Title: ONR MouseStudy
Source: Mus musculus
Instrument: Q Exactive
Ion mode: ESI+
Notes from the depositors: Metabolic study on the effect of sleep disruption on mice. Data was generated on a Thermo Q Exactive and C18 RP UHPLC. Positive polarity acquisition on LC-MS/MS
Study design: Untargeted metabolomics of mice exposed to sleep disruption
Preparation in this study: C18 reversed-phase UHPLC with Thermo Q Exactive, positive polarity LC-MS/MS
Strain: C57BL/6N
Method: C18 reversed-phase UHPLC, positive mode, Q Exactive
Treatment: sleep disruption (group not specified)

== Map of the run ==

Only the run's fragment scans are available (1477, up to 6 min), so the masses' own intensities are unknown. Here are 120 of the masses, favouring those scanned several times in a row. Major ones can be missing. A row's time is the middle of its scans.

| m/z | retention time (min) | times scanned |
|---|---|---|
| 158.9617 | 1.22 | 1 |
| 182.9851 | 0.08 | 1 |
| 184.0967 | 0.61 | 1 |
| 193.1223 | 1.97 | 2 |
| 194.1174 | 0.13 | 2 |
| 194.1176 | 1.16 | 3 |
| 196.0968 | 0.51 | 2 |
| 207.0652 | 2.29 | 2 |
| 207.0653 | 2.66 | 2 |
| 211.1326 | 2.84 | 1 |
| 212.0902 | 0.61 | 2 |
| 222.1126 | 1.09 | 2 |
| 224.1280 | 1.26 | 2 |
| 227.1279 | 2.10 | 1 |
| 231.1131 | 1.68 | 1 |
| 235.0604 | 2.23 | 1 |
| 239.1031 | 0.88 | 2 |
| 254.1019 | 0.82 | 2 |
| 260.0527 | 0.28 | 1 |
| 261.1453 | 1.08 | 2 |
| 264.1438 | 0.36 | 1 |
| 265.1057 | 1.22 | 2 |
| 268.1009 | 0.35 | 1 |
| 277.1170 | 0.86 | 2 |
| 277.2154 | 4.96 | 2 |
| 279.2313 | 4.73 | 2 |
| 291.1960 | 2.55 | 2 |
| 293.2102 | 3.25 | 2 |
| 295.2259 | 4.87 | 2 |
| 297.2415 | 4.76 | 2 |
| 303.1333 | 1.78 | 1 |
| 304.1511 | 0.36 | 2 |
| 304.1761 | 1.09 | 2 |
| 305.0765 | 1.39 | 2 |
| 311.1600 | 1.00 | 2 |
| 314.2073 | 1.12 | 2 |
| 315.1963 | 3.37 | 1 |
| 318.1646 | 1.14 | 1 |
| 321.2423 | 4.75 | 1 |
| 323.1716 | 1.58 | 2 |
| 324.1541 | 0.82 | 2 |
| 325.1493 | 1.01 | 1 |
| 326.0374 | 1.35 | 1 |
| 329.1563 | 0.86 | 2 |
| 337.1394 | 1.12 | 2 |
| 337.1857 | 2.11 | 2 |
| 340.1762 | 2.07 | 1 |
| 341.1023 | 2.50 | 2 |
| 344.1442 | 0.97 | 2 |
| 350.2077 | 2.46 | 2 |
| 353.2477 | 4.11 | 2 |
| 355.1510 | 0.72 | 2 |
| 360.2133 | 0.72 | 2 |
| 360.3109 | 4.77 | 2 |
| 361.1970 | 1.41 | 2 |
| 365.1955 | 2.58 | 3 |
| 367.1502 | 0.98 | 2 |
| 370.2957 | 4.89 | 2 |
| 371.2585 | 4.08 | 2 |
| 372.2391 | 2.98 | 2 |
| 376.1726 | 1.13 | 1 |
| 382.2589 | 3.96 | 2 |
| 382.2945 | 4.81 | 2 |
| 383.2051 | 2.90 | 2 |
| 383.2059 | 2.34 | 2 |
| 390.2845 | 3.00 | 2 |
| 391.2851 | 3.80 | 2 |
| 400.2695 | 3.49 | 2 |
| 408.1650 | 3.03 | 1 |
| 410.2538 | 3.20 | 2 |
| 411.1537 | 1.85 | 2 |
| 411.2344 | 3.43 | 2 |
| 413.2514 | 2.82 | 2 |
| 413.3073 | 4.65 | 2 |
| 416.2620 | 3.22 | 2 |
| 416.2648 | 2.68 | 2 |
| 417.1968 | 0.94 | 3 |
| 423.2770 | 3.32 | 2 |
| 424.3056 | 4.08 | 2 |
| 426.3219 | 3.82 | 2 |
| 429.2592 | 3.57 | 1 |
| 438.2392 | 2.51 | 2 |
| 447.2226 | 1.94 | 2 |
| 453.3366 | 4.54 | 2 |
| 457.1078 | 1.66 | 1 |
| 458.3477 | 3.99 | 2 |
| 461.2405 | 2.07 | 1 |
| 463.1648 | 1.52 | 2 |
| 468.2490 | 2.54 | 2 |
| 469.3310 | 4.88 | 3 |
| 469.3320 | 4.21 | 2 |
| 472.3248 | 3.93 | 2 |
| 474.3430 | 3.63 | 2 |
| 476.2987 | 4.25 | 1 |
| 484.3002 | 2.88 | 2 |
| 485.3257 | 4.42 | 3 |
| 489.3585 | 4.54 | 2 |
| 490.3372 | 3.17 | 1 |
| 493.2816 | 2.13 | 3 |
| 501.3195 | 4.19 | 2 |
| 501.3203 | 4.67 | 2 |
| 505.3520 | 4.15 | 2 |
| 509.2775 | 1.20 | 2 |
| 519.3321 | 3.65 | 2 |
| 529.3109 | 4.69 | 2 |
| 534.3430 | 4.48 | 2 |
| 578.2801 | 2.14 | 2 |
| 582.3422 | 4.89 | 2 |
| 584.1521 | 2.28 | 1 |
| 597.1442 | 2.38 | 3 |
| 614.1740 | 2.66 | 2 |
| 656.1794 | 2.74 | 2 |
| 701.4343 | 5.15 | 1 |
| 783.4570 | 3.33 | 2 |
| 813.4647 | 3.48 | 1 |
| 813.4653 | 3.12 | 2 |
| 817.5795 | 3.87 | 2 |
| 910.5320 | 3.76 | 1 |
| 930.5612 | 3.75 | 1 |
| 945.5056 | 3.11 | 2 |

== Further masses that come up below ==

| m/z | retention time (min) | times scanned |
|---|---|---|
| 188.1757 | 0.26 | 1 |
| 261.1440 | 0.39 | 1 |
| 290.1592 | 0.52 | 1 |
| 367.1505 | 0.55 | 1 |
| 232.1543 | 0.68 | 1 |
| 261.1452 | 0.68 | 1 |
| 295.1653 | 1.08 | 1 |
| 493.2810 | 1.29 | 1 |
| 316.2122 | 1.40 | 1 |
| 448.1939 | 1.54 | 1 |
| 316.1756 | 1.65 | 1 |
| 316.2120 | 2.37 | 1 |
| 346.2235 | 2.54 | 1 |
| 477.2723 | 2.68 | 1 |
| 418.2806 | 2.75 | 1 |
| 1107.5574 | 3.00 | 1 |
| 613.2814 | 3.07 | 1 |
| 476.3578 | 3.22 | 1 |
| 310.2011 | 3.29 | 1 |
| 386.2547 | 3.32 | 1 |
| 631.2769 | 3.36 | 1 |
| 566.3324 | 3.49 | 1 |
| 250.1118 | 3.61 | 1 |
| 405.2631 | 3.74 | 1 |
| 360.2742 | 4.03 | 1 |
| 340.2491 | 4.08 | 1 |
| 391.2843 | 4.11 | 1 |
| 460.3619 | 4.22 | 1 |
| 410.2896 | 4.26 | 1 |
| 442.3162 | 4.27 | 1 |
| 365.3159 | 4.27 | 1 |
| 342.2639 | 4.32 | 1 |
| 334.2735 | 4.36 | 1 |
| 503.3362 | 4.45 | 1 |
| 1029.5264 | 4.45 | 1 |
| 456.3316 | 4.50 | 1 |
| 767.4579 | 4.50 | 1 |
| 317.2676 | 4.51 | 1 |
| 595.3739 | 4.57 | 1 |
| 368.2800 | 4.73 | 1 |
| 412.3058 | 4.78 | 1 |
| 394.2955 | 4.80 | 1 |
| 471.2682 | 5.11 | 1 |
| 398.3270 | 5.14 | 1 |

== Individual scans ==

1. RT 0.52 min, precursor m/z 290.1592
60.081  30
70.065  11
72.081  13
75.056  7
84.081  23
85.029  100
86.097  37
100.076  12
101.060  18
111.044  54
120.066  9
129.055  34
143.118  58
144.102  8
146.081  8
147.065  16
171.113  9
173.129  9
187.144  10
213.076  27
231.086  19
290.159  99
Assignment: Fragments are those of a acylcarnitine. Mass fits CAR 6:1;O2, C13H23NO6, as [M+H]+.
Fragment ions:
- m/z 60.081 C3H10N+
- m/z 70.065 C4H8N+
- m/z 72.081 C4H10N+
- m/z 84.081 C5H10N+
- m/z 85.029 C4H5O2+
- m/z 86.097 C5H12N+
- m/z 100.076 C5H10NO+ (C8H14O5 lost)
- m/z 101.060 C5H9O2+ (C8H15NO4 lost)
- m/z 111.044 C6H7O2+ (C7H17NO4 lost)
- m/z 120.066 C4H10NO3+ (C9H14O3 lost)
- m/z 129.055 C6H9O3+ (C7H15NO3 lost)
- m/z 144.102 C7H14NO2+ (C6H10O4 lost)
- m/z 146.081 C6H12NO3+ (C7H12O3 lost)
- m/z 147.065 C6H11O4+ (C7H13NO2 lost)
- m/z 213.076 C10H13O5+
- m/z 231.086 C10H15O6+ (C3H9N lost)
- m/z 290.159 precursor

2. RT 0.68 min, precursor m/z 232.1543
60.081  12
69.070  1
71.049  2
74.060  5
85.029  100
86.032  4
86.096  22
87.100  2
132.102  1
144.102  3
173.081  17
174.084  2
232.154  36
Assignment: C11H21NO4, seen as [M+H]+: CAR 4:0. Belongs to acylcarnitine.
Fragment ions:
- m/z 60.081 C3H10N+ (C8H12O4 lost)
- m/z 71.049 C4H7O+ (C7H15NO3 lost)
- m/z 85.029 C4H5O2+ (C7H17NO2 lost)
- m/z 144.102 C7H14NO2+ (C4H8O2 lost)
- m/z 173.081 C8H13O4+ (C3H9N lost)
- m/z 232.154 precursor

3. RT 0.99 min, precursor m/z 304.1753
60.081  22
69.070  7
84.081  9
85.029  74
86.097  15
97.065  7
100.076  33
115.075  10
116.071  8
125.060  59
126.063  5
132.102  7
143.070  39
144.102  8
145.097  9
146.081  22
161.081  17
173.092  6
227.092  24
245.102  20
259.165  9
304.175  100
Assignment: Fragments are those of a acylcarnitine. Mass fits CAR 7:1;O2, C14H25NO6, as [M+H]+.
Fragment ions:
- m/z 60.081 C3H10N+
- m/z 69.070 C5H9+
- m/z 84.081 C5H10N+
- m/z 85.029 C4H5O2+
- m/z 86.097 C5H12N+
- m/z 97.065 C6H9O+
- m/z 100.076 C5H10NO+
- m/z 115.075 C6H11O2+ (C8H15NO4 lost)
- m/z 116.071 C5H10NO2+ (C9H16O4 lost)
- m/z 125.060 C7H9O2+ (C7H17NO4 lost)
- m/z 132.102 C6H14NO2+ (C8H12O4 lost)
- m/z 143.070 C7H11O3+ (C7H15NO3 lost)
- m/z 144.102 C7H14NO2+ (C7H12O4 lost)
- m/z 146.081 C6H12NO3+ (C8H14O3 lost)
- m/z 161.081 C7H13O4+ (C7H13NO2 lost)
- m/z 227.092 C11H15O5+
- m/z 245.102 C11H17O6+ (C3H9N lost)
- m/z 304.175 precursor

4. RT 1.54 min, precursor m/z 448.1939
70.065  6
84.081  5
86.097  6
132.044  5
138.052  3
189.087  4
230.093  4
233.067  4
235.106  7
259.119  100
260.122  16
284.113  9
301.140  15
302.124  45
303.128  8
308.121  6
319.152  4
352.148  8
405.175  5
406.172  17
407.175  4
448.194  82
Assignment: Tentatively NC1=NC2NCC(CNc3ccc(C(=O)NC(CCC(=O)O)C(=O)O)cc3)NC2C(=O)N1 (C19H25N7O6, [M+H]+). Confidence 0.56. Class: Carboxylic acids and derivatives.
Fragment ions:
- m/z 70.065 C4H8N+
- m/z 84.081 C5H10N+
- m/z 86.097 C5H12N+
- m/z 132.044 C8H6NO+
- m/z 189.087 C7H13N2O4+
- m/z 302.124 C14H16N5O3+ (C5H10N2O3 lost)
- m/z 406.172 C18H24N5O6+ (CH2N2 lost)
- m/z 448.194 precursor
Structure candidates for C19H25N7O6 [M+H]+, most likely first:
- NC1=NC2NCC(CNc3ccc(C(=O)NC(CCC(=O)O)C(=O)O)cc3)NC2C(=O)N1, p=0.56
- none of these, p=0.44

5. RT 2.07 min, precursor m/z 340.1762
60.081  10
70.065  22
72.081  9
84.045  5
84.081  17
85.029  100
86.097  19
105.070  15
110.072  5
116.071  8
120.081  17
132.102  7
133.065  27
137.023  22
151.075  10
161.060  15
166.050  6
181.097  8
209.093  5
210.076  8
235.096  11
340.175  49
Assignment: Tentatively the lipid CAR 10:4;O2 (C17H25NO6, [M+H]+). Confidence 0.54.
Fragment ions:
- m/z 60.081 C3H10N+
- m/z 70.065 C4H8N+
- m/z 72.081 C4H10N+
- m/z 84.045 C4H6NO+
- m/z 84.081 C5H10N+
- m/z 85.029 C4H5O2+
- m/z 86.097 C5H12N+
- m/z 105.070 C8H9+
- m/z 116.071 C5H10NO2+
- m/z 120.081 C8H10N+
- m/z 132.102 C6H14NO2+
- m/z 133.065 C9H9O+
- m/z 137.023 C7H5O3+
- m/z 151.075 C9H11O2+ (C8H15NO4 lost)
- m/z 161.060 C10H9O2+ (C7H17NO4 lost)
- m/z 166.050 C8H8NO3+ (C9H18O3 lost)
- m/z 210.076 C10H12NO4+ (C7H14O2 lost)
- m/z 235.096 C13H15O4+ (C4H11NO2 lost)
- m/z 340.175 precursor

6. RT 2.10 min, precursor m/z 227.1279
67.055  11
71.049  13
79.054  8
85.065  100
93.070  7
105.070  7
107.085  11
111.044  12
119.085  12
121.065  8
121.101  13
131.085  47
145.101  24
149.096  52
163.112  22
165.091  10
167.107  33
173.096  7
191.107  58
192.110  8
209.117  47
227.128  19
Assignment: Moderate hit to 12-hydroxyjasmonic acid, O=C(O)CC1CCC(=O)C1CC=CCCO; C12H18O4 as [M+H]+. The formula is firmer than the structure. (Lipids and lipid-like molecules / Fatty Acyls).
Fragment ions:
- m/z 67.055 C5H7+ (C7H12O4 lost)
- m/z 71.049 C4H7O+ (C8H12O3 lost)
- m/z 79.054 C6H7+ (C6H12O4 lost)
- m/z 85.065 C5H9O+ (C7H10O3 lost)
- m/z 93.070 C7H9+ (C5H10O4 lost)
- m/z 105.070 C8H9+ (C4H10O4 lost)
- m/z 111.044 C6H7O2+ (C6H12O2 lost)
- m/z 119.085 C9H11+ (C3H8O4 lost)
- m/z 131.085 C10H11+
- m/z 145.101 C11H13+
- m/z 149.096 C10H13O+ (C2H6O3 lost)
- m/z 163.112 C11H15O+ (CH2O2 + H2O lost)
- m/z 165.091 C10H13O2+ (C2H6O2 lost)
- m/z 167.107 C10H15O2+ (C2H4O2 lost)
- m/z 173.096 C12H13O+ (3 H2O lost)
- m/z 191.107 C12H15O2+ (2 H2O lost)
- m/z 209.117 C12H17O3+ (H2O lost)
- m/z 227.128 precursor

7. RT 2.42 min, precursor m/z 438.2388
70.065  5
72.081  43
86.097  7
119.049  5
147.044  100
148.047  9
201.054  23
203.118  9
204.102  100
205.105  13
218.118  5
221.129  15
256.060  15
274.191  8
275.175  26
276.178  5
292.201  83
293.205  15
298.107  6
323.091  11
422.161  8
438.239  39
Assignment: C25H31N3O4, [M+H]+: Dicoumaroyl Spermidine or an isomer (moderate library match). C(=Cc1ccc(O)cc1)C(=O)NCCCNCCCCNC(=O)C=Cc1ccc(O)cc1. Class: Benzene and substituted derivatives.
Fragment ions:
- m/z 72.081 C4H10N+
- m/z 119.049 C8H7O+
- m/z 147.044 C9H7O2+
- m/z 203.118 C12H15N2O+
- m/z 204.102 C12H14NO2+
- m/z 221.129 C12H17N2O2+
- m/z 274.191 C16H24N3O+ (C9H8O3 lost)
- m/z 275.175 C16H23N2O2+ (C9H9NO2 lost)
- m/z 292.201 C16H26N3O2+ (C9H6O2 lost)
- m/z 438.239 precursor

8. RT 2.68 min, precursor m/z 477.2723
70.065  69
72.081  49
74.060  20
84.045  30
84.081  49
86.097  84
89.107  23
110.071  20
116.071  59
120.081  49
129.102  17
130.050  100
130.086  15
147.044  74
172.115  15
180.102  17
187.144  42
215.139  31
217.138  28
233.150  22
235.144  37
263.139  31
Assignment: Tentatively CCC(C)C(NC(=O)C(N)CCSC)C(=O)NC(C(=O)NC(CC(C)C)C(=O)O)C(C)O or a related isomer (C21H40N4O6S, [M+H]+). This scan alone may not settle the call. Confidence 0.50.
Fragment ions:
- m/z 70.065 C4H8N+
- m/z 72.081 C4H10N+
- m/z 74.060 C3H8NO+
- m/z 84.045 C4H6NO+
- m/z 84.081 C5H10N+
- m/z 86.097 C5H12N+
- m/z 89.107 C4H13N2+
- m/z 110.071 C5H8N3+
- m/z 116.071 C5H10NO2+
- m/z 120.081 C8H10N+
- m/z 129.102 C6H13N2O+
- m/z 130.050 C5H8NO3+
- m/z 130.086 C6H12NO2+
- m/z 147.044 C9H7O2+
- m/z 172.115 C9H18NS+
- m/z 180.102 C10H14NO2+
- m/z 187.144 C9H19N2O2+
- m/z 215.139 C10H19N2O3+
- m/z 217.138 C10H21N2OS+
- m/z 233.150 C10H21N2O4+
- m/z 235.144 C13H19N2O2+

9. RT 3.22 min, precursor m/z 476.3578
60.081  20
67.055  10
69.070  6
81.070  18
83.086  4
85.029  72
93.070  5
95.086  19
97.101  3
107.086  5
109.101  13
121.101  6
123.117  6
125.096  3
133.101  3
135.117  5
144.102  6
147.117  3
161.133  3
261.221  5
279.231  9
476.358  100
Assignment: Tentatively the lipid CAR 18:0;O3 (C25H49NO7, [M+H]+). Confidence 0.82.
Fragment ions:
- m/z 60.081 C3H10N+
- m/z 67.055 C5H7+
- m/z 69.070 C5H9+
- m/z 81.070 C6H9+
- m/z 83.086 C6H11+
- m/z 85.029 C4H5O2+
- m/z 93.070 C7H9+
- m/z 95.086 C7H11+
- m/z 97.101 C7H13+
- m/z 107.086 C8H11+
- m/z 109.101 C8H13+
- m/z 121.101 C9H13+
- m/z 123.117 C9H15+
- m/z 133.101 C10H13+
- m/z 135.117 C10H15+
- m/z 144.102 C7H14NO2+
- m/z 261.221 C18H29O+
- m/z 476.358 precursor

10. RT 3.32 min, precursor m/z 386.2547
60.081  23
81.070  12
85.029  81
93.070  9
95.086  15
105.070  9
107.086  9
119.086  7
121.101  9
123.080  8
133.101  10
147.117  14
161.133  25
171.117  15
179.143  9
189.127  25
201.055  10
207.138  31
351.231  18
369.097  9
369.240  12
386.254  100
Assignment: Level 3: CAR 13:2;O2 | C20H35NO6 | [M+H]+.
Fragment ions:
- m/z 60.081 C3H10N+
- m/z 81.070 C6H9+
- m/z 85.029 C4H5O2+
- m/z 93.070 C7H9+
- m/z 95.086 C7H11+
- m/z 105.070 C8H9+
- m/z 107.086 C8H11+
- m/z 119.086 C9H11+
- m/z 121.101 C9H13+
- m/z 123.080 C8H11O+
- m/z 133.101 C10H13+
- m/z 147.117 C11H15+
- m/z 161.133 C12H17+
- m/z 171.117 C13H15+
- m/z 179.143 C12H19O+
- m/z 189.127 C13H17O+
- m/z 201.055 C12H9O3+
- m/z 207.138 C13H19O2+ (C7H17NO4 lost)
- m/z 386.254 precursor

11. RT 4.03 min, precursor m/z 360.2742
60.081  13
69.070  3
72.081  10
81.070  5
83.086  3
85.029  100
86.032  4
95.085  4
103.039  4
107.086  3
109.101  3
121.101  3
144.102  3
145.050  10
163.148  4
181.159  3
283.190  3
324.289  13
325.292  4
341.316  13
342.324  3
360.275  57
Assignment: Lipid: CAR 12:0;O (C19H37NO5, [M+H]+).
Fragment ions:
- m/z 60.081 C3H10N+
- m/z 72.081 C4H10N+
- m/z 81.070 C6H9+
- m/z 85.029 C4H5O2+
- m/z 95.085 C7H11+
- m/z 103.039 C4H7O3+
- m/z 145.050 C6H9O4+
- m/z 360.275 precursor

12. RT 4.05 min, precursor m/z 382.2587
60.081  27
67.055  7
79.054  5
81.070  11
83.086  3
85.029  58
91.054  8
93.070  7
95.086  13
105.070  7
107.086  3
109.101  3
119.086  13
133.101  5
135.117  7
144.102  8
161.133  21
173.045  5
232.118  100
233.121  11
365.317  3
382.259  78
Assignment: Elutes with scan 11, and the two masses fit one molecule, C19H37NO5, as [M+H]+ there and [M+Na]+ here. From this scan alone: Fragments are those of a acylcarnitine. Mass fits CAR 14:3;O, C21H35NO5, as [M+H]+.
Fragment ions:
- m/z 60.081 C3H10N+
- m/z 67.055 C5H7+
- m/z 79.054 C6H7+
- m/z 81.070 C6H9+
- m/z 85.029 C4H5O2+
- m/z 91.054 C7H7+
- m/z 93.070 C7H9+
- m/z 95.086 C7H11+
- m/z 105.070 C8H9+
- m/z 119.086 C9H11+
- m/z 133.101 C10H13+
- m/z 135.117 C10H15+
- m/z 144.102 C7H14NO2+
- m/z 161.133 C12H17+
- m/z 173.045 C7H9O5+
- m/z 232.118 C10H18NO5+ (C11H18 lost)
- m/z 382.259 precursor

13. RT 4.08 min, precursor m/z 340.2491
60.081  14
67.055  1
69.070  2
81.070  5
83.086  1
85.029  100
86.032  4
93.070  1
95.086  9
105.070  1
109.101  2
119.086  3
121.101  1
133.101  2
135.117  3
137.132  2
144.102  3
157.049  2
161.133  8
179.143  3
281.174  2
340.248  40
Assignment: Lipid: CAR 12:2 (C19H33NO4, [M+H]+). The chain is known only by its carbons and double bonds.
Fragment ions:
- m/z 60.081 C3H10N+
- m/z 81.070 C6H9+
- m/z 85.029 C4H5O2+
- m/z 95.086 C7H11+
- m/z 161.133 C12H17+ (C7H17NO4 lost)
- m/z 340.248 precursor

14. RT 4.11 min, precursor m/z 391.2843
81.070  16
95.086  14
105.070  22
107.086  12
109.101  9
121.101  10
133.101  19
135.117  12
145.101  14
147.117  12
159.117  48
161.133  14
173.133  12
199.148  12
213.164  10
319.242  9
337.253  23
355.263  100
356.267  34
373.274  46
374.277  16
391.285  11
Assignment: Likely cholic acid, CC(CCC(=O)O)C1CCC2C3C(O)CC4CC(O)CCC4(C)C3CC(O)C12C or a close isomer (C24H40O5, [M+H-H2O]+). Confidence 0.74. Class: Steroids and steroid derivatives.
Fragment ions:
- m/z 81.070 C6H9+
- m/z 95.086 C7H11+
- m/z 105.070 C8H9+
- m/z 107.086 C8H11+
- m/z 109.101 C8H13+
- m/z 121.101 C9H13+
- m/z 133.101 C10H13+
- m/z 135.117 C10H15+
- m/z 145.101 C11H13+
- m/z 147.117 C11H15+
- m/z 159.117 C12H15+
- m/z 161.133 C12H17+
- m/z 173.133 C13H17+
- m/z 199.148 C15H19+ (C9H20O4 lost)
- m/z 213.164 C16H21+ (C8H18O4 lost)
- m/z 319.242 C24H31+
- m/z 337.253 C24H33O+ (3 H2O lost)
- m/z 355.263 C24H35O2+ (2 H2O lost)
- m/z 373.274 C24H37O3+ (H2O lost)
- m/z 391.285 precursor
Structure candidates, most likely first:
- cholic acid, CC(CCC(=O)O)C1CCC2C3C(O)CC4CC(O)CCC4(C)C3CC(O)C12C as [M+H-H2O]+, p=0.35
- CC(CCC(=O)O)C1CCC2C3CCC4CC(O)CCC4(C)C34OC4CC12C as [M+H]+, p=0.04
- 3beta-Hydroxy-11-oxo-5beta-cholan-24-oic Acid, CC(CCC(=O)O)C1CCC2C3CCC4CC(O)CCC4(C)C3C(=O)CC12C as [M+H]+, p=0.04
- CC(CCC(=O)O)C1CCC2C3C(O)CC4CC(O)CCC4(C)C3C(O)CC12C as [M+H-H2O]+, p=0.04
- 3alpha,12alpha,15alpha-Trihydroxy-5beta-cholan-24-oic Acid, CC(CCC(=O)O)C1CC(O)C2C3CCC4CC(O)CCC4(C)C3CC(O)C12C as [M+H-H2O]+, p=0.04
- none of these, p=0.49

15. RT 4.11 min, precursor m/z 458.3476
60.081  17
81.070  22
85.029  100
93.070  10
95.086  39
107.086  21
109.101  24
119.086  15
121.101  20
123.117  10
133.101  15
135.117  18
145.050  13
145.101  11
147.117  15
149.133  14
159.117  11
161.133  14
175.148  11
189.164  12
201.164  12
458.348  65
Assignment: CAR 18:1;O2, C25H47NO6, [M+H]+; acylcarnitine by its class-specific fragments.
Fragment ions:
- m/z 60.081 C3H10N+
- m/z 81.070 C6H9+
- m/z 85.029 C4H5O2+
- m/z 93.070 C7H9+
- m/z 95.086 C7H11+
- m/z 107.086 C8H11+
- m/z 109.101 C8H13+
- m/z 119.086 C9H11+
- m/z 121.101 C9H13+
- m/z 123.117 C9H15+
- m/z 133.101 C10H13+
- m/z 135.117 C10H15+
- m/z 145.050 C6H9O4+
- m/z 145.101 C11H13+
- m/z 147.117 C11H15+
- m/z 149.133 C11H17+
- m/z 159.117 C12H15+
- m/z 161.133 C12H17+
- m/z 175.148 C13H19+
- m/z 189.164 C14H21+
- m/z 201.164 C15H21+
- m/z 458.348 precursor

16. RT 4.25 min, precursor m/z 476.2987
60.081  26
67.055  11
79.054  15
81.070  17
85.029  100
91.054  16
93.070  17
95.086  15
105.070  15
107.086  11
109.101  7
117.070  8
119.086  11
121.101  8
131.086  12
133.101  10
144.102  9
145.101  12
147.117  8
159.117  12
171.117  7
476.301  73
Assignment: Tentatively the lipid CAR 20:6;O2 (C27H41NO6, [M+H]+). Confidence 0.70.
Fragment ions:
- m/z 60.081 C3H10N+
- m/z 67.055 C5H7+
- m/z 79.054 C6H7+
- m/z 81.070 C6H9+
- m/z 85.029 C4H5O2+
- m/z 91.054 C7H7+
- m/z 93.070 C7H9+
- m/z 95.086 C7H11+
- m/z 105.070 C8H9+
- m/z 107.086 C8H11+
- m/z 109.101 C8H13+
- m/z 117.070 C9H9+
- m/z 119.086 C9H11+
- m/z 121.101 C9H13+
- m/z 131.086 C10H11+
- m/z 133.101 C10H13+
- m/z 144.102 C7H14NO2+
- m/z 145.101 C11H13+
- m/z 147.117 C11H15+
- m/z 159.117 C12H15+
- m/z 171.117 C13H15+
- m/z 476.301 precursor

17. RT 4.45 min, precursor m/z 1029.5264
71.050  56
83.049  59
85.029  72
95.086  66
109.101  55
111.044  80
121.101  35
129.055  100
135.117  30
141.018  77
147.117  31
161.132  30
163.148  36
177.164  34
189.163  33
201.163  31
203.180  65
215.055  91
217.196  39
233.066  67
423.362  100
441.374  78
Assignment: Likely 3-(4'O-Malonyl)Rha(1-2)Gal(1-2)GluA-Soyasaponenol B( NMR), CC1OC(OC2C(OC3C(OC4CCC5(C)C(CCC6(C)C5CC=C5C7CC(C)(C)CC(O)C7(C)CCC56C)C4(C)CO)OC(C(=O)O)C(O)C3O)OC(CO)C(O)C2O)C(O)C(O)C1OC(=O)CC(=O)O or a close isomer (C51H80O21, [M+H]+). Confidence 0.88. Class: Prenol lipids.
Fragment ions:
- m/z 71.050 C4H7O+
- m/z 83.049 C5H7O+
- m/z 85.029 C4H5O2+
- m/z 95.086 C7H11+
- m/z 109.101 C8H13+
- m/z 111.044 C6H7O2+
- m/z 121.101 C9H13+
- m/z 129.055 C6H9O3+
- m/z 135.117 C10H15+
- m/z 141.018 C6H5O4+
- m/z 147.117 C11H15+
- m/z 161.132 C12H17+
- m/z 163.148 C12H19+
- m/z 177.164 C13H21+
- m/z 189.163 C14H21+
- m/z 201.163 C15H21+
- m/z 203.180 C15H23+
- m/z 215.055 C9H11O6+
- m/z 217.196 C16H25+
- m/z 233.066 C9H13O7+
- m/z 423.362 C30H47O+
- m/z 441.374 C30H49O2+
Structure candidates for C51H80O21 [M+H]+, most likely first:
- 3-(4'O-Malonyl)Rha(1-2)Gal(1-2)GluA-Soyasaponenol B( NMR), CC1OC(OC2C(OC3C(OC4CCC5(C)C(CCC6(C)C5CC=C5C7CC(C)(C)CC(O)C7(C)CCC56C)C4(C)CO)OC(C(=O)O)C(O)C3O)OC(CO)C(O)C2O)C(O)C(O)C1OC(=O)CC(=O)O, p=0.13
- Pisumsaponin I, CC1OC(OC2C(OC3C(OC4CCC5(C)C(CCC6(C)C5CC=C5C7CC(C)(C)CC(OC(=O)CC(=O)O)C7(C)CCC56C)C4(C)CO)OC(C(=O)O)C(O)C3O)OC(CO)C(O)C2O)C(O)C(O)C1O, p=0.04
- none of these, p=0.83

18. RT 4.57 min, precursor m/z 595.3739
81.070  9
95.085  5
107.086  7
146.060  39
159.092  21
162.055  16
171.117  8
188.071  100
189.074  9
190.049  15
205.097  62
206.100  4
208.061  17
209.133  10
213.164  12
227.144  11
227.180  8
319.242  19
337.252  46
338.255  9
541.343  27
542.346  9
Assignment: Level 3: C35H50N2O6 | [M+H]+ | Trp-CA or isomer | CC(CCC(=O)NC(Cc1c[nH]c2ccccc12)C(=O)O)C1CCC2C3C(O)CC4CC(O)CCC4(C)C3CC(O)C12C.
Fragment ions:
- m/z 107.086 C8H11+
- m/z 146.060 C9H8NO+
- m/z 159.092 C10H11N2+
- m/z 188.071 C11H10NO2+
- m/z 205.097 C11H13N2O2+
- m/z 209.133 C16H17+
- m/z 213.164 C16H21+
- m/z 227.144 C16H19O+
- m/z 227.180 C17H23+
- m/z 319.242 C24H31+
- m/z 337.252 C24H33O+
- m/z 541.343 C35H45N2O3+ (3 H2O lost)

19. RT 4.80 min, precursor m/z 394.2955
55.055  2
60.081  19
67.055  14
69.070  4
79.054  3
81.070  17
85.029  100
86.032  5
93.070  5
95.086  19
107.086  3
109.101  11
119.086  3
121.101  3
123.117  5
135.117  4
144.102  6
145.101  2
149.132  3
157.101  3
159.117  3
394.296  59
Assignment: acylcarnitine; CAR 16:3; C23H39NO4; [M+H]+.
Fragment ions:
- m/z 60.081 C3H10N+
- m/z 67.055 C5H7+
- m/z 69.070 C5H9+
- m/z 81.070 C6H9+
- m/z 85.029 C4H5O2+
- m/z 93.070 C7H9+
- m/z 95.086 C7H11+
- m/z 109.101 C8H13+
- m/z 123.117 C9H15+
- m/z 144.102 C7H14NO2+
- m/z 394.296 precursor

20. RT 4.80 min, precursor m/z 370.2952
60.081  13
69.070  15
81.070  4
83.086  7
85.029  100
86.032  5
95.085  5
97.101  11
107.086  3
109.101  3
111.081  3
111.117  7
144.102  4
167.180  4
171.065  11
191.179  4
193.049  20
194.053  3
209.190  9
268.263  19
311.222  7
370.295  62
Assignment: acylcarnitine; CAR 14:1; C21H39NO4; [M+H]+.
Fragment ions:
- m/z 60.081 C3H10N+
- m/z 69.070 C5H9+
- m/z 81.070 C6H9+
- m/z 83.086 C6H11+
- m/z 85.029 C4H5O2+
- m/z 95.085 C7H11+
- m/z 97.101 C7H13+
- m/z 111.117 C8H15+
- m/z 167.180 C12H23+
- m/z 171.065 C8H11O4+ (C13H29N lost)
- m/z 209.190 C14H25O+ (C7H15NO3 lost)
- m/z 268.263 C17H34NO+ (C4H6O3 lost)
- m/z 311.222 C18H31O4+ (C3H9N lost)
- m/z 370.295 precursor

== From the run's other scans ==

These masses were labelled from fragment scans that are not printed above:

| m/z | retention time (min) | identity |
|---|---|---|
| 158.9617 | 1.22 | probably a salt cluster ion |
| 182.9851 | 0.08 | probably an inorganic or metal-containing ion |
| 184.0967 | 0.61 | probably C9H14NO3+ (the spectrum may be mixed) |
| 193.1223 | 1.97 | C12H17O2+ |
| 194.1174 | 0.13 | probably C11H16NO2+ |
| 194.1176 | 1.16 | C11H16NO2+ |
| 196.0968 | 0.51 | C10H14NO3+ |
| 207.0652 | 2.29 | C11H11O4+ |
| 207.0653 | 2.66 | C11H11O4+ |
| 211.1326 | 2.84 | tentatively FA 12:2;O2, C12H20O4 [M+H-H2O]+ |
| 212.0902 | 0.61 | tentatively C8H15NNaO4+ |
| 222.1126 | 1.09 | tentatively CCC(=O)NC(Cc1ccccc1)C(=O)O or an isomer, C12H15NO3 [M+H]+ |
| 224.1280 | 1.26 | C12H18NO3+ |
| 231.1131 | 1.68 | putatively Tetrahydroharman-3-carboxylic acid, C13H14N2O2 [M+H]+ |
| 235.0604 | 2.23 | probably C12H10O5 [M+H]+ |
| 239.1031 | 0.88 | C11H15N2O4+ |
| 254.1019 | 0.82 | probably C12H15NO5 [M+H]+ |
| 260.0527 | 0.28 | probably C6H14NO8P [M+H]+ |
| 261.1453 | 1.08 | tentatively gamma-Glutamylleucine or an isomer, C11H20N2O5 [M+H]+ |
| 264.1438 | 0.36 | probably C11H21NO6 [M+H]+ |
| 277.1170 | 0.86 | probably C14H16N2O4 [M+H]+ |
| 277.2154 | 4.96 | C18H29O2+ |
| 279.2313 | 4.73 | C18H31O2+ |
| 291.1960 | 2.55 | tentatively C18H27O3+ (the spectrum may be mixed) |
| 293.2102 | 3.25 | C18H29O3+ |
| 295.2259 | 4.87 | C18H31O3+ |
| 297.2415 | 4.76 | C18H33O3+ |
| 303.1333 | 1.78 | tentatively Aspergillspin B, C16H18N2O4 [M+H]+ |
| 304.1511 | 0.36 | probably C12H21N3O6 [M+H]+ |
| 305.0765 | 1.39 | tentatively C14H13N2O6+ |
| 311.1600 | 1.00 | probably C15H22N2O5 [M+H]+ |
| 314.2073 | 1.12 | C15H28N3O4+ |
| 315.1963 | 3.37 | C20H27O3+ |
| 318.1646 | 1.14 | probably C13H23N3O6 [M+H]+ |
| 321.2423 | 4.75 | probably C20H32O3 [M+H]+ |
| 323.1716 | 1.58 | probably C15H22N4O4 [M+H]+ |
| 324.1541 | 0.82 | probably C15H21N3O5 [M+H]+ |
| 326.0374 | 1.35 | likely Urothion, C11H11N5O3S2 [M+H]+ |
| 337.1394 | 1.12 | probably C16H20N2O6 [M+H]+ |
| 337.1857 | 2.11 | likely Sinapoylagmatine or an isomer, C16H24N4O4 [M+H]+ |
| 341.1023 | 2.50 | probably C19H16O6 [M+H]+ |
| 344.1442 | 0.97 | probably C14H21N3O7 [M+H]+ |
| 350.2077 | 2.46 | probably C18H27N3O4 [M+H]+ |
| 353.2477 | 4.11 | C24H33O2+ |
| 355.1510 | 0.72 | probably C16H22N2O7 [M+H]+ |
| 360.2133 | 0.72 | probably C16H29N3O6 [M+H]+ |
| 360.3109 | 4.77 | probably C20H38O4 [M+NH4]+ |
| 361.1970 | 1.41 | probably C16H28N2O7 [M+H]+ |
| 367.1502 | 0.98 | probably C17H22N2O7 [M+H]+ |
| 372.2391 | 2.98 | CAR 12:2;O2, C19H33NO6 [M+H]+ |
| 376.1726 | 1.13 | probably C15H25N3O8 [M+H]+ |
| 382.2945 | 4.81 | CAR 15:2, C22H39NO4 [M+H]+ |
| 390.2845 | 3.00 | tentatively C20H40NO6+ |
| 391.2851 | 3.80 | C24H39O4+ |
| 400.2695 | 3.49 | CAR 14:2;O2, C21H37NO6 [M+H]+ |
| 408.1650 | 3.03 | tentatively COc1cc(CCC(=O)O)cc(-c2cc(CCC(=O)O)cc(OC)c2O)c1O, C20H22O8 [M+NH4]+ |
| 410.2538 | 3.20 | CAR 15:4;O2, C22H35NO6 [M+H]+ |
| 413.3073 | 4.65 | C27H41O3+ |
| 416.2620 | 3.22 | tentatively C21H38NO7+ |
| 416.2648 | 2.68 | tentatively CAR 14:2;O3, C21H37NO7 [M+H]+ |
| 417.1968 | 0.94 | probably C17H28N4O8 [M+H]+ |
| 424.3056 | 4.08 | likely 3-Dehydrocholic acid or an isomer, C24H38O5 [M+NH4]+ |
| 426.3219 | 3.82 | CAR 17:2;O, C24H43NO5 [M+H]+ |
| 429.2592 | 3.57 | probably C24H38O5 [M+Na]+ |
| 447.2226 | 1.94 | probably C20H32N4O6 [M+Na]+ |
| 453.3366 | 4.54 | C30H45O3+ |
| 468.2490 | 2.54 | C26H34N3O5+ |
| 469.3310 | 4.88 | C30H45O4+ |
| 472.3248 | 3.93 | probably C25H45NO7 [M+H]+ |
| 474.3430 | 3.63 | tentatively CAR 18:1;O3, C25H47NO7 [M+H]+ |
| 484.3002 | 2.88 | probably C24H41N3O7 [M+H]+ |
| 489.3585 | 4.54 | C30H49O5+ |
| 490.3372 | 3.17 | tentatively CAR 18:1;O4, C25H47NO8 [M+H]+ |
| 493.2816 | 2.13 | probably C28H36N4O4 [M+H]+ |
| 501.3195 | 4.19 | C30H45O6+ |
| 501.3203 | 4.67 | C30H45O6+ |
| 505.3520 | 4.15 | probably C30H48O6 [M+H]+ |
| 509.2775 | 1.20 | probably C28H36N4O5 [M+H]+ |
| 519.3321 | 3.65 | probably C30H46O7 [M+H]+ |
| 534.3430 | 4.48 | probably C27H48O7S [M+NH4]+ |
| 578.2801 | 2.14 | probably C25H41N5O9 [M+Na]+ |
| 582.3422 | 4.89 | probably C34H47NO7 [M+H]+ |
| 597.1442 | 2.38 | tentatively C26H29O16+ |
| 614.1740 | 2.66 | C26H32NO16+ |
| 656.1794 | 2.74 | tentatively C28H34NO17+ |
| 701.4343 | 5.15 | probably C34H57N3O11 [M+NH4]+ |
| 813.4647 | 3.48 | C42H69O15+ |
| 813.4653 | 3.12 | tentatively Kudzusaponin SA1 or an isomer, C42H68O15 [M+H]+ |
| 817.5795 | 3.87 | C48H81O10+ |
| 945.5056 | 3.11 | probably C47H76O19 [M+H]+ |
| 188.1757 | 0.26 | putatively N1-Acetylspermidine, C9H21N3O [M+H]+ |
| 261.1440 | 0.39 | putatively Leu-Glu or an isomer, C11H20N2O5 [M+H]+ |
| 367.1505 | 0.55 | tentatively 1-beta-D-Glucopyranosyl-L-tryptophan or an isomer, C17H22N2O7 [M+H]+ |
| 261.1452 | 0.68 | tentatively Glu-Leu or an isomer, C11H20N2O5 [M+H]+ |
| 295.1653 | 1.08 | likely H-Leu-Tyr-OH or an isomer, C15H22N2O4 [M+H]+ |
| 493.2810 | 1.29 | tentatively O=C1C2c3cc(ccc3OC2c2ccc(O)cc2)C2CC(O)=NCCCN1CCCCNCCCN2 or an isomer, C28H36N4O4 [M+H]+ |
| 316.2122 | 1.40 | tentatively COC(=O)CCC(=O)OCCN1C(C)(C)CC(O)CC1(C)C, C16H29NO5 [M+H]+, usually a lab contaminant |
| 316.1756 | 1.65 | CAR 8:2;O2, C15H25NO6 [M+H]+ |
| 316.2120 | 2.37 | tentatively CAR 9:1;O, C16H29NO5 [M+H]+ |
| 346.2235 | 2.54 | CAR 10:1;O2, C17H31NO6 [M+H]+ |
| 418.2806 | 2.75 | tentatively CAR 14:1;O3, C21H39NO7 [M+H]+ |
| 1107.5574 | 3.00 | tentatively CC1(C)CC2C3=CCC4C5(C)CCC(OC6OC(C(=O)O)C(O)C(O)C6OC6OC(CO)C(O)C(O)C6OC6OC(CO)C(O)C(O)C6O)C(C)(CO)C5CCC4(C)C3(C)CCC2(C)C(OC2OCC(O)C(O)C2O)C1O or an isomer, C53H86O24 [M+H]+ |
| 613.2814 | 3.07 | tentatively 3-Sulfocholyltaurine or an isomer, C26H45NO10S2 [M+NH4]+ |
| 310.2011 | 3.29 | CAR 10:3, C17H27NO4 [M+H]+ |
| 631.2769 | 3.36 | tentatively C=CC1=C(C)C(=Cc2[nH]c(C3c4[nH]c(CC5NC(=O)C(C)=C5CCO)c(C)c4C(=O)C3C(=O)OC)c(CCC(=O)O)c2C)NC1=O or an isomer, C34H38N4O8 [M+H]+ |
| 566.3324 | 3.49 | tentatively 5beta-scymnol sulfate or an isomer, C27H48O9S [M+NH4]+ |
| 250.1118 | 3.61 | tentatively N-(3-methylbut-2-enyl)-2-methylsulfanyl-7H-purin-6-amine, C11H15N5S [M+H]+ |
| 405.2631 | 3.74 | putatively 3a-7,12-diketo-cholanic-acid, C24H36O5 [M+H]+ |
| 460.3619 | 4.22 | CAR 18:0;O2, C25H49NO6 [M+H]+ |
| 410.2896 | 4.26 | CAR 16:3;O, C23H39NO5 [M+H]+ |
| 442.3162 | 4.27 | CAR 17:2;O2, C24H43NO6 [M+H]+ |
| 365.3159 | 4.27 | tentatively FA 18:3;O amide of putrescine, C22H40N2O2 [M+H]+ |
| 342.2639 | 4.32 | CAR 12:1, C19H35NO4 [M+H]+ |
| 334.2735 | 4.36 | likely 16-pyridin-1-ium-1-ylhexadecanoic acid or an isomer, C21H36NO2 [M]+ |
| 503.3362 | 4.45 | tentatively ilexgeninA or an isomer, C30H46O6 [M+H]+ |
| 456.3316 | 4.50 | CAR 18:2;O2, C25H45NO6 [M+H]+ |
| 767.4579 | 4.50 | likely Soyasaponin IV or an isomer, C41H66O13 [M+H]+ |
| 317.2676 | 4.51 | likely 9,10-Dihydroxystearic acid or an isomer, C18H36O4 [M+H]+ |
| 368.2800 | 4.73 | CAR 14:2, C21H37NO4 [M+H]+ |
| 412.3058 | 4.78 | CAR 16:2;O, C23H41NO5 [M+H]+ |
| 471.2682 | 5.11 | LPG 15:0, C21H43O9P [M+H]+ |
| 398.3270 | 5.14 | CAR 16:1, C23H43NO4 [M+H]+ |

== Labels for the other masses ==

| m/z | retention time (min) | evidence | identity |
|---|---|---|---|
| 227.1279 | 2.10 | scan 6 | tentatively 12-hydroxyjasmonic acid or an isomer, C12H18O4 [M+H]+ |
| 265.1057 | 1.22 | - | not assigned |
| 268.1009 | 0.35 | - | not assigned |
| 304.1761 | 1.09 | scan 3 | CAR 7:1;O2, C14H25NO6 [M+H]+ |
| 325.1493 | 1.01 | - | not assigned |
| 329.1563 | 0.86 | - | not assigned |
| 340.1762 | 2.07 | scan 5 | tentatively CAR 10:4;O2, C17H25NO6 [M+H]+ |
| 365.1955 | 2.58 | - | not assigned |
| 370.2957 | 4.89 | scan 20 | CAR 14:1, C21H39NO4 [M+H]+ |
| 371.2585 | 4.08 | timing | probably [M+H-2H2O]+ of the molecule that gives 424.3056 (likely 3-Dehydrocholic acid or an isomer) |
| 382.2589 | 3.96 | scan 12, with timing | CAR 14:3;O, C21H35NO5 [M+H]+, though it may just be [M+Na]+ of the molecule that gives 360.2742 (CAR 12:0;O) |
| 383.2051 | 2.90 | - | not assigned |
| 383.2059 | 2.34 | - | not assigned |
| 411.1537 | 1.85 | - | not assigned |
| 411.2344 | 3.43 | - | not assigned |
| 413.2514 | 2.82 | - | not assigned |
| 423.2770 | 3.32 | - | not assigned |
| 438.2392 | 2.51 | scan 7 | tentatively Dicoumaroyl Spermidine or an isomer, C25H31N3O4 [M+H]+ |
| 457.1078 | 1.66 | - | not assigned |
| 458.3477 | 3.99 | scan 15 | CAR 18:1;O2, C25H47NO6 [M+H]+ |
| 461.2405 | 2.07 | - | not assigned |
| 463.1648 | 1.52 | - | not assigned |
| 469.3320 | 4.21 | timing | probably [M+H-2H2O]+ of the molecule that gives 505.3520 (C30H48O6) |
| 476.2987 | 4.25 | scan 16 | tentatively CAR 20:6;O2, C27H41NO6 [M+H]+ |
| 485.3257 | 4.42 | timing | probably [M+H-H2O]+ of the molecule that gives 503.3362 (tentatively ilexgeninA or an isomer) |
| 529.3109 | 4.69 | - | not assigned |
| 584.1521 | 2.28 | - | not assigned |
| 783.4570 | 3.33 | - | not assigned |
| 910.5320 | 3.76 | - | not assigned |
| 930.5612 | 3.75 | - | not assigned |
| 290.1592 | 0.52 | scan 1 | CAR 6:1;O2, C13H23NO6 [M+H]+ |
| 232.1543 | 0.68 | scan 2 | putatively CAR 4:0, C11H21NO4 [M+H]+ |
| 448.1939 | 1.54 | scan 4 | tentatively NC1=NC2NCC(CNc3ccc(C(=O)NC(CCC(=O)O)C(=O)O)cc3)NC2C(=O)N1, C19H25N7O6 [M+H]+ |
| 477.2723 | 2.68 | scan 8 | tentatively CCC(C)C(NC(=O)C(N)CCSC)C(=O)NC(C(=O)NC(CC(C)C)C(=O)O)C(C)O or an isomer, C21H40N4O6S [M+H]+ |
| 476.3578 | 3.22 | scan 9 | tentatively CAR 18:0;O3, C25H49NO7 [M+H]+ |
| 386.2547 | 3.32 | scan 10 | CAR 13:2;O2, C20H35NO6 [M+H]+ |
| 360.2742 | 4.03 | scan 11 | CAR 12:0;O, C19H37NO5 [M+H]+ |
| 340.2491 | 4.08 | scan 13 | CAR 12:2, C19H33NO4 [M+H]+ |
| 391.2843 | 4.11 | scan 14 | likely cholic acid or an isomer, C24H40O5 [M+H-H2O]+ |
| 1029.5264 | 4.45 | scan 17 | likely 3-(4'O-Malonyl)Rha(1-2)Gal(1-2)GluA-Soyasaponenol B( NMR) or an isomer, C51H80O21 [M+H]+ |
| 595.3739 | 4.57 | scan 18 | tentatively Trp-CA or an isomer, C35H50N2O6 [M+H]+ |
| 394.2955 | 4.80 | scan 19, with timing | CAR 16:3, C23H39NO4 [M+H]+, though it may just be [M+H-H2O]+ of the molecule that gives 412.3058 (CAR 16:2;O) |

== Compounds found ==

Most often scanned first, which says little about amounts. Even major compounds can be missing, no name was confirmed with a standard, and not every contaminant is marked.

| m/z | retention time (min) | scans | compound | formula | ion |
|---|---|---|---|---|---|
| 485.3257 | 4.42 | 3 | tentatively ilexgeninA or an isomer | C30H46O6 | probably [M+H-H2O]+ |
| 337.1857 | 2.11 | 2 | likely Sinapoylagmatine or an isomer | C16H24N4O4 | [M+H]+ |
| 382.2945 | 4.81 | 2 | CAR 15:2 | C22H39NO4 | [M+H]+ |
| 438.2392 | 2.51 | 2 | tentatively Dicoumaroyl Spermidine or an isomer | C25H31N3O4 | [M+H]+ |
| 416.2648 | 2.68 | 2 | tentatively CAR 14:2;O3 | C21H37NO7 | [M+H]+ |
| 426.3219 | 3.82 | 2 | CAR 17:2;O | C24H43NO5 | [M+H]+ |
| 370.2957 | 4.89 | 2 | CAR 14:1 | C21H39NO4 | [M+H]+ |
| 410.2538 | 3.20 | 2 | CAR 15:4;O2 | C22H35NO6 | [M+H]+ |
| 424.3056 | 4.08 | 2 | likely 3-Dehydrocholic acid or an isomer | C24H38O5 | [M+NH4]+ |
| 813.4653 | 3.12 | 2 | tentatively Kudzusaponin SA1 or an isomer | C42H68O15 | [M+H]+ |
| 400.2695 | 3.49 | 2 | CAR 14:2;O2 | C21H37NO6 | [M+H]+ |
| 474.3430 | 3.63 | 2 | tentatively CAR 18:1;O3 | C25H47NO7 | [M+H]+ |
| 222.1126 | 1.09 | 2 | tentatively CCC(=O)NC(Cc1ccccc1)C(=O)O or an isomer | C12H15NO3 | [M+H]+ |
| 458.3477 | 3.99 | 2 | CAR 18:1;O2 | C25H47NO6 | [M+H]+ |
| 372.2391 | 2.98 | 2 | CAR 12:2;O2 | C19H33NO6 | [M+H]+ |
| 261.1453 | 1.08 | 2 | tentatively gamma-Glutamylleucine or an isomer | C11H20N2O5 | [M+H]+ |
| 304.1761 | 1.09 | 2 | CAR 7:1;O2 | C14H25NO6 | [M+H]+ |
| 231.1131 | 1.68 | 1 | putatively Tetrahydroharman-3-carboxylic acid | C13H14N2O2 | [M+H]+ |
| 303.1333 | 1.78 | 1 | tentatively Aspergillspin B | C16H18N2O4 | [M+H]+ |
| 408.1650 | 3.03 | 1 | tentatively COc1cc(CCC(=O)O)cc(-c2cc(CCC(=O)O)cc(OC)c2O)c1O | C20H22O8 | [M+NH4]+ |
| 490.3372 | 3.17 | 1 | tentatively CAR 18:1;O4 | C25H47NO8 | [M+H]+ |
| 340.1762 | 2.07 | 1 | tentatively CAR 10:4;O2 | C17H25NO6 | [M+H]+ |
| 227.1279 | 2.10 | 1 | tentatively 12-hydroxyjasmonic acid or an isomer | C12H18O4 | [M+H]+ |
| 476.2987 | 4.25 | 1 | tentatively CAR 20:6;O2 | C27H41NO6 | [M+H]+ |
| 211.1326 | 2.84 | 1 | tentatively FA 12:2;O2 | C12H20O4 | [M+H-H2O]+ |
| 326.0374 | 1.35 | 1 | likely Urothion | C11H11N5O3S2 | [M+H]+ |
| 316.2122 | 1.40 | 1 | tentatively COC(=O)CCC(=O)OCCN1C(C)(C)CC(O)CC1(C)C, usually a lab contaminant | C16H29NO5 | [M+H]+ |
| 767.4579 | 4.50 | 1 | likely Soyasaponin IV or an isomer | C41H66O13 | [M+H]+ |
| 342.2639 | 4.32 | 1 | CAR 12:1 | C19H35NO4 | [M+H]+ |
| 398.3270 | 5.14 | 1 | CAR 16:1 | C23H43NO4 | [M+H]+ |
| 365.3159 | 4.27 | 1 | tentatively FA 18:3;O amide of putrescine | C22H40N2O2 | [M+H]+ |
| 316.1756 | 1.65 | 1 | CAR 8:2;O2 | C15H25NO6 | [M+H]+ |
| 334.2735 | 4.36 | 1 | likely 16-pyridin-1-ium-1-ylhexadecanoic acid or an isomer | C21H36NO2 | [M]+ |
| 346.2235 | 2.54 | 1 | CAR 10:1;O2 | C17H31NO6 | [M+H]+ |
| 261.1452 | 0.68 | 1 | tentatively Glu-Leu or an isomer | C11H20N2O5 | [M+H]+ |
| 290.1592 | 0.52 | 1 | CAR 6:1;O2 | C13H23NO6 | [M+H]+ |
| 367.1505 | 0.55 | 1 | tentatively 1-beta-D-Glucopyranosyl-L-tryptophan or an isomer | C17H22N2O7 | [M+H]+ |
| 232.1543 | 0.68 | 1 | putatively CAR 4:0 | C11H21NO4 | [M+H]+ |
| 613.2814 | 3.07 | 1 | tentatively 3-Sulfocholyltaurine or an isomer | C26H45NO10S2 | [M+NH4]+ |
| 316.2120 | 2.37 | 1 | tentatively CAR 9:1;O | C16H29NO5 | [M+H]+ |
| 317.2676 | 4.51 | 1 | likely 9,10-Dihydroxystearic acid or an isomer | C18H36O4 | [M+H]+ |
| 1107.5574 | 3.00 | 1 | tentatively CC1(C)CC2C3=CCC4C5(C)CCC(OC6OC(C(=O)O)C(O)C(O)C6OC6OC(CO)C(O)C(O)C6OC6OC(CO)C(O)C(O)C6O)C(C)(CO)C5CCC4(C)C3(C)CCC2(C)C(OC2OCC(O)C(O)C2O)C1O or an isomer | C53H86O24 | [M+H]+ |
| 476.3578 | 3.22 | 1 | tentatively CAR 18:0;O3 | C25H49NO7 | [M+H]+ |
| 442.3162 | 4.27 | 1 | CAR 17:2;O2 | C24H43NO6 | [M+H]+ |
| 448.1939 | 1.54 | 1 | tentatively NC1=NC2NCC(CNc3ccc(C(=O)NC(CCC(=O)O)C(=O)O)cc3)NC2C(=O)N1 | C19H25N7O6 | [M+H]+ |
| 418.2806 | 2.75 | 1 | tentatively CAR 14:1;O3 | C21H39NO7 | [M+H]+ |
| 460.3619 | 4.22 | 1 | CAR 18:0;O2 | C25H49NO6 | [M+H]+ |
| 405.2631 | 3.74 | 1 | putatively 3a-7,12-diketo-cholanic-acid | C24H36O5 | [M+H]+ |
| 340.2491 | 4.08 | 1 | CAR 12:2 | C19H33NO4 | [M+H]+ |
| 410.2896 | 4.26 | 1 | CAR 16:3;O | C23H39NO5 | [M+H]+ |
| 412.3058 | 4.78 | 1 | CAR 16:2;O | C23H41NO5 | [M+H]+ |
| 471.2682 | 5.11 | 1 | LPG 15:0 | C21H43O9P | [M+H]+ |
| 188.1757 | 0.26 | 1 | putatively N1-Acetylspermidine | C9H21N3O | [M+H]+ |
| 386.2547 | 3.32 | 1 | CAR 13:2;O2 | C20H35NO6 | [M+H]+ |
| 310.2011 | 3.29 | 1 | CAR 10:3 | C17H27NO4 | [M+H]+ |
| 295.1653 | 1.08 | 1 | likely H-Leu-Tyr-OH or an isomer | C15H22N2O4 | [M+H]+ |
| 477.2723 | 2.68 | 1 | tentatively CCC(C)C(NC(=O)C(N)CCSC)C(=O)NC(C(=O)NC(CC(C)C)C(=O)O)C(C)O or an isomer | C21H40N4O6S | [M+H]+ |
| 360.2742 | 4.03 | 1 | CAR 12:0;O | C19H37NO5 | [M+H]+ |
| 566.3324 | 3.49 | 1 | tentatively 5beta-scymnol sulfate or an isomer | C27H48O9S | [M+NH4]+ |
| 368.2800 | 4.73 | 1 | CAR 14:2 | C21H37NO4 | [M+H]+ |
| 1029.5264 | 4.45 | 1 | likely 3-(4'O-Malonyl)Rha(1-2)Gal(1-2)GluA-Soyasaponenol B( NMR) or an isomer | C51H80O21 | [M+H]+ |
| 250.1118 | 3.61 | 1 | tentatively N-(3-methylbut-2-enyl)-2-methylsulfanyl-7H-purin-6-amine | C11H15N5S | [M+H]+ |
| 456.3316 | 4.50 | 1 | CAR 18:2;O2 | C25H45NO6 | [M+H]+ |
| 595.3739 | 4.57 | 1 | tentatively Trp-CA or an isomer | C35H50N2O6 | [M+H]+ |
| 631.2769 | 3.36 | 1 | tentatively C=CC1=C(C)C(=Cc2[nH]c(C3c4[nH]c(CC5NC(=O)C(C)=C5CCO)c(C)c4C(=O)C3C(=O)OC)c(CCC(=O)O)c2C)NC1=O or an isomer | C34H38N4O8 | [M+H]+ |
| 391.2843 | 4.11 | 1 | likely cholic acid or an isomer | C24H40O5 | [M+H-H2O]+ |
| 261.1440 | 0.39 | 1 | putatively Leu-Glu or an isomer | C11H20N2O5 | [M+H]+ |
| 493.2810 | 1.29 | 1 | tentatively O=C1C2c3cc(ccc3OC2c2ccc(O)cc2)C2CC(O)=NCCCN1CCCCNCCCN2 or an isomer | C28H36N4O4 | [M+H]+ |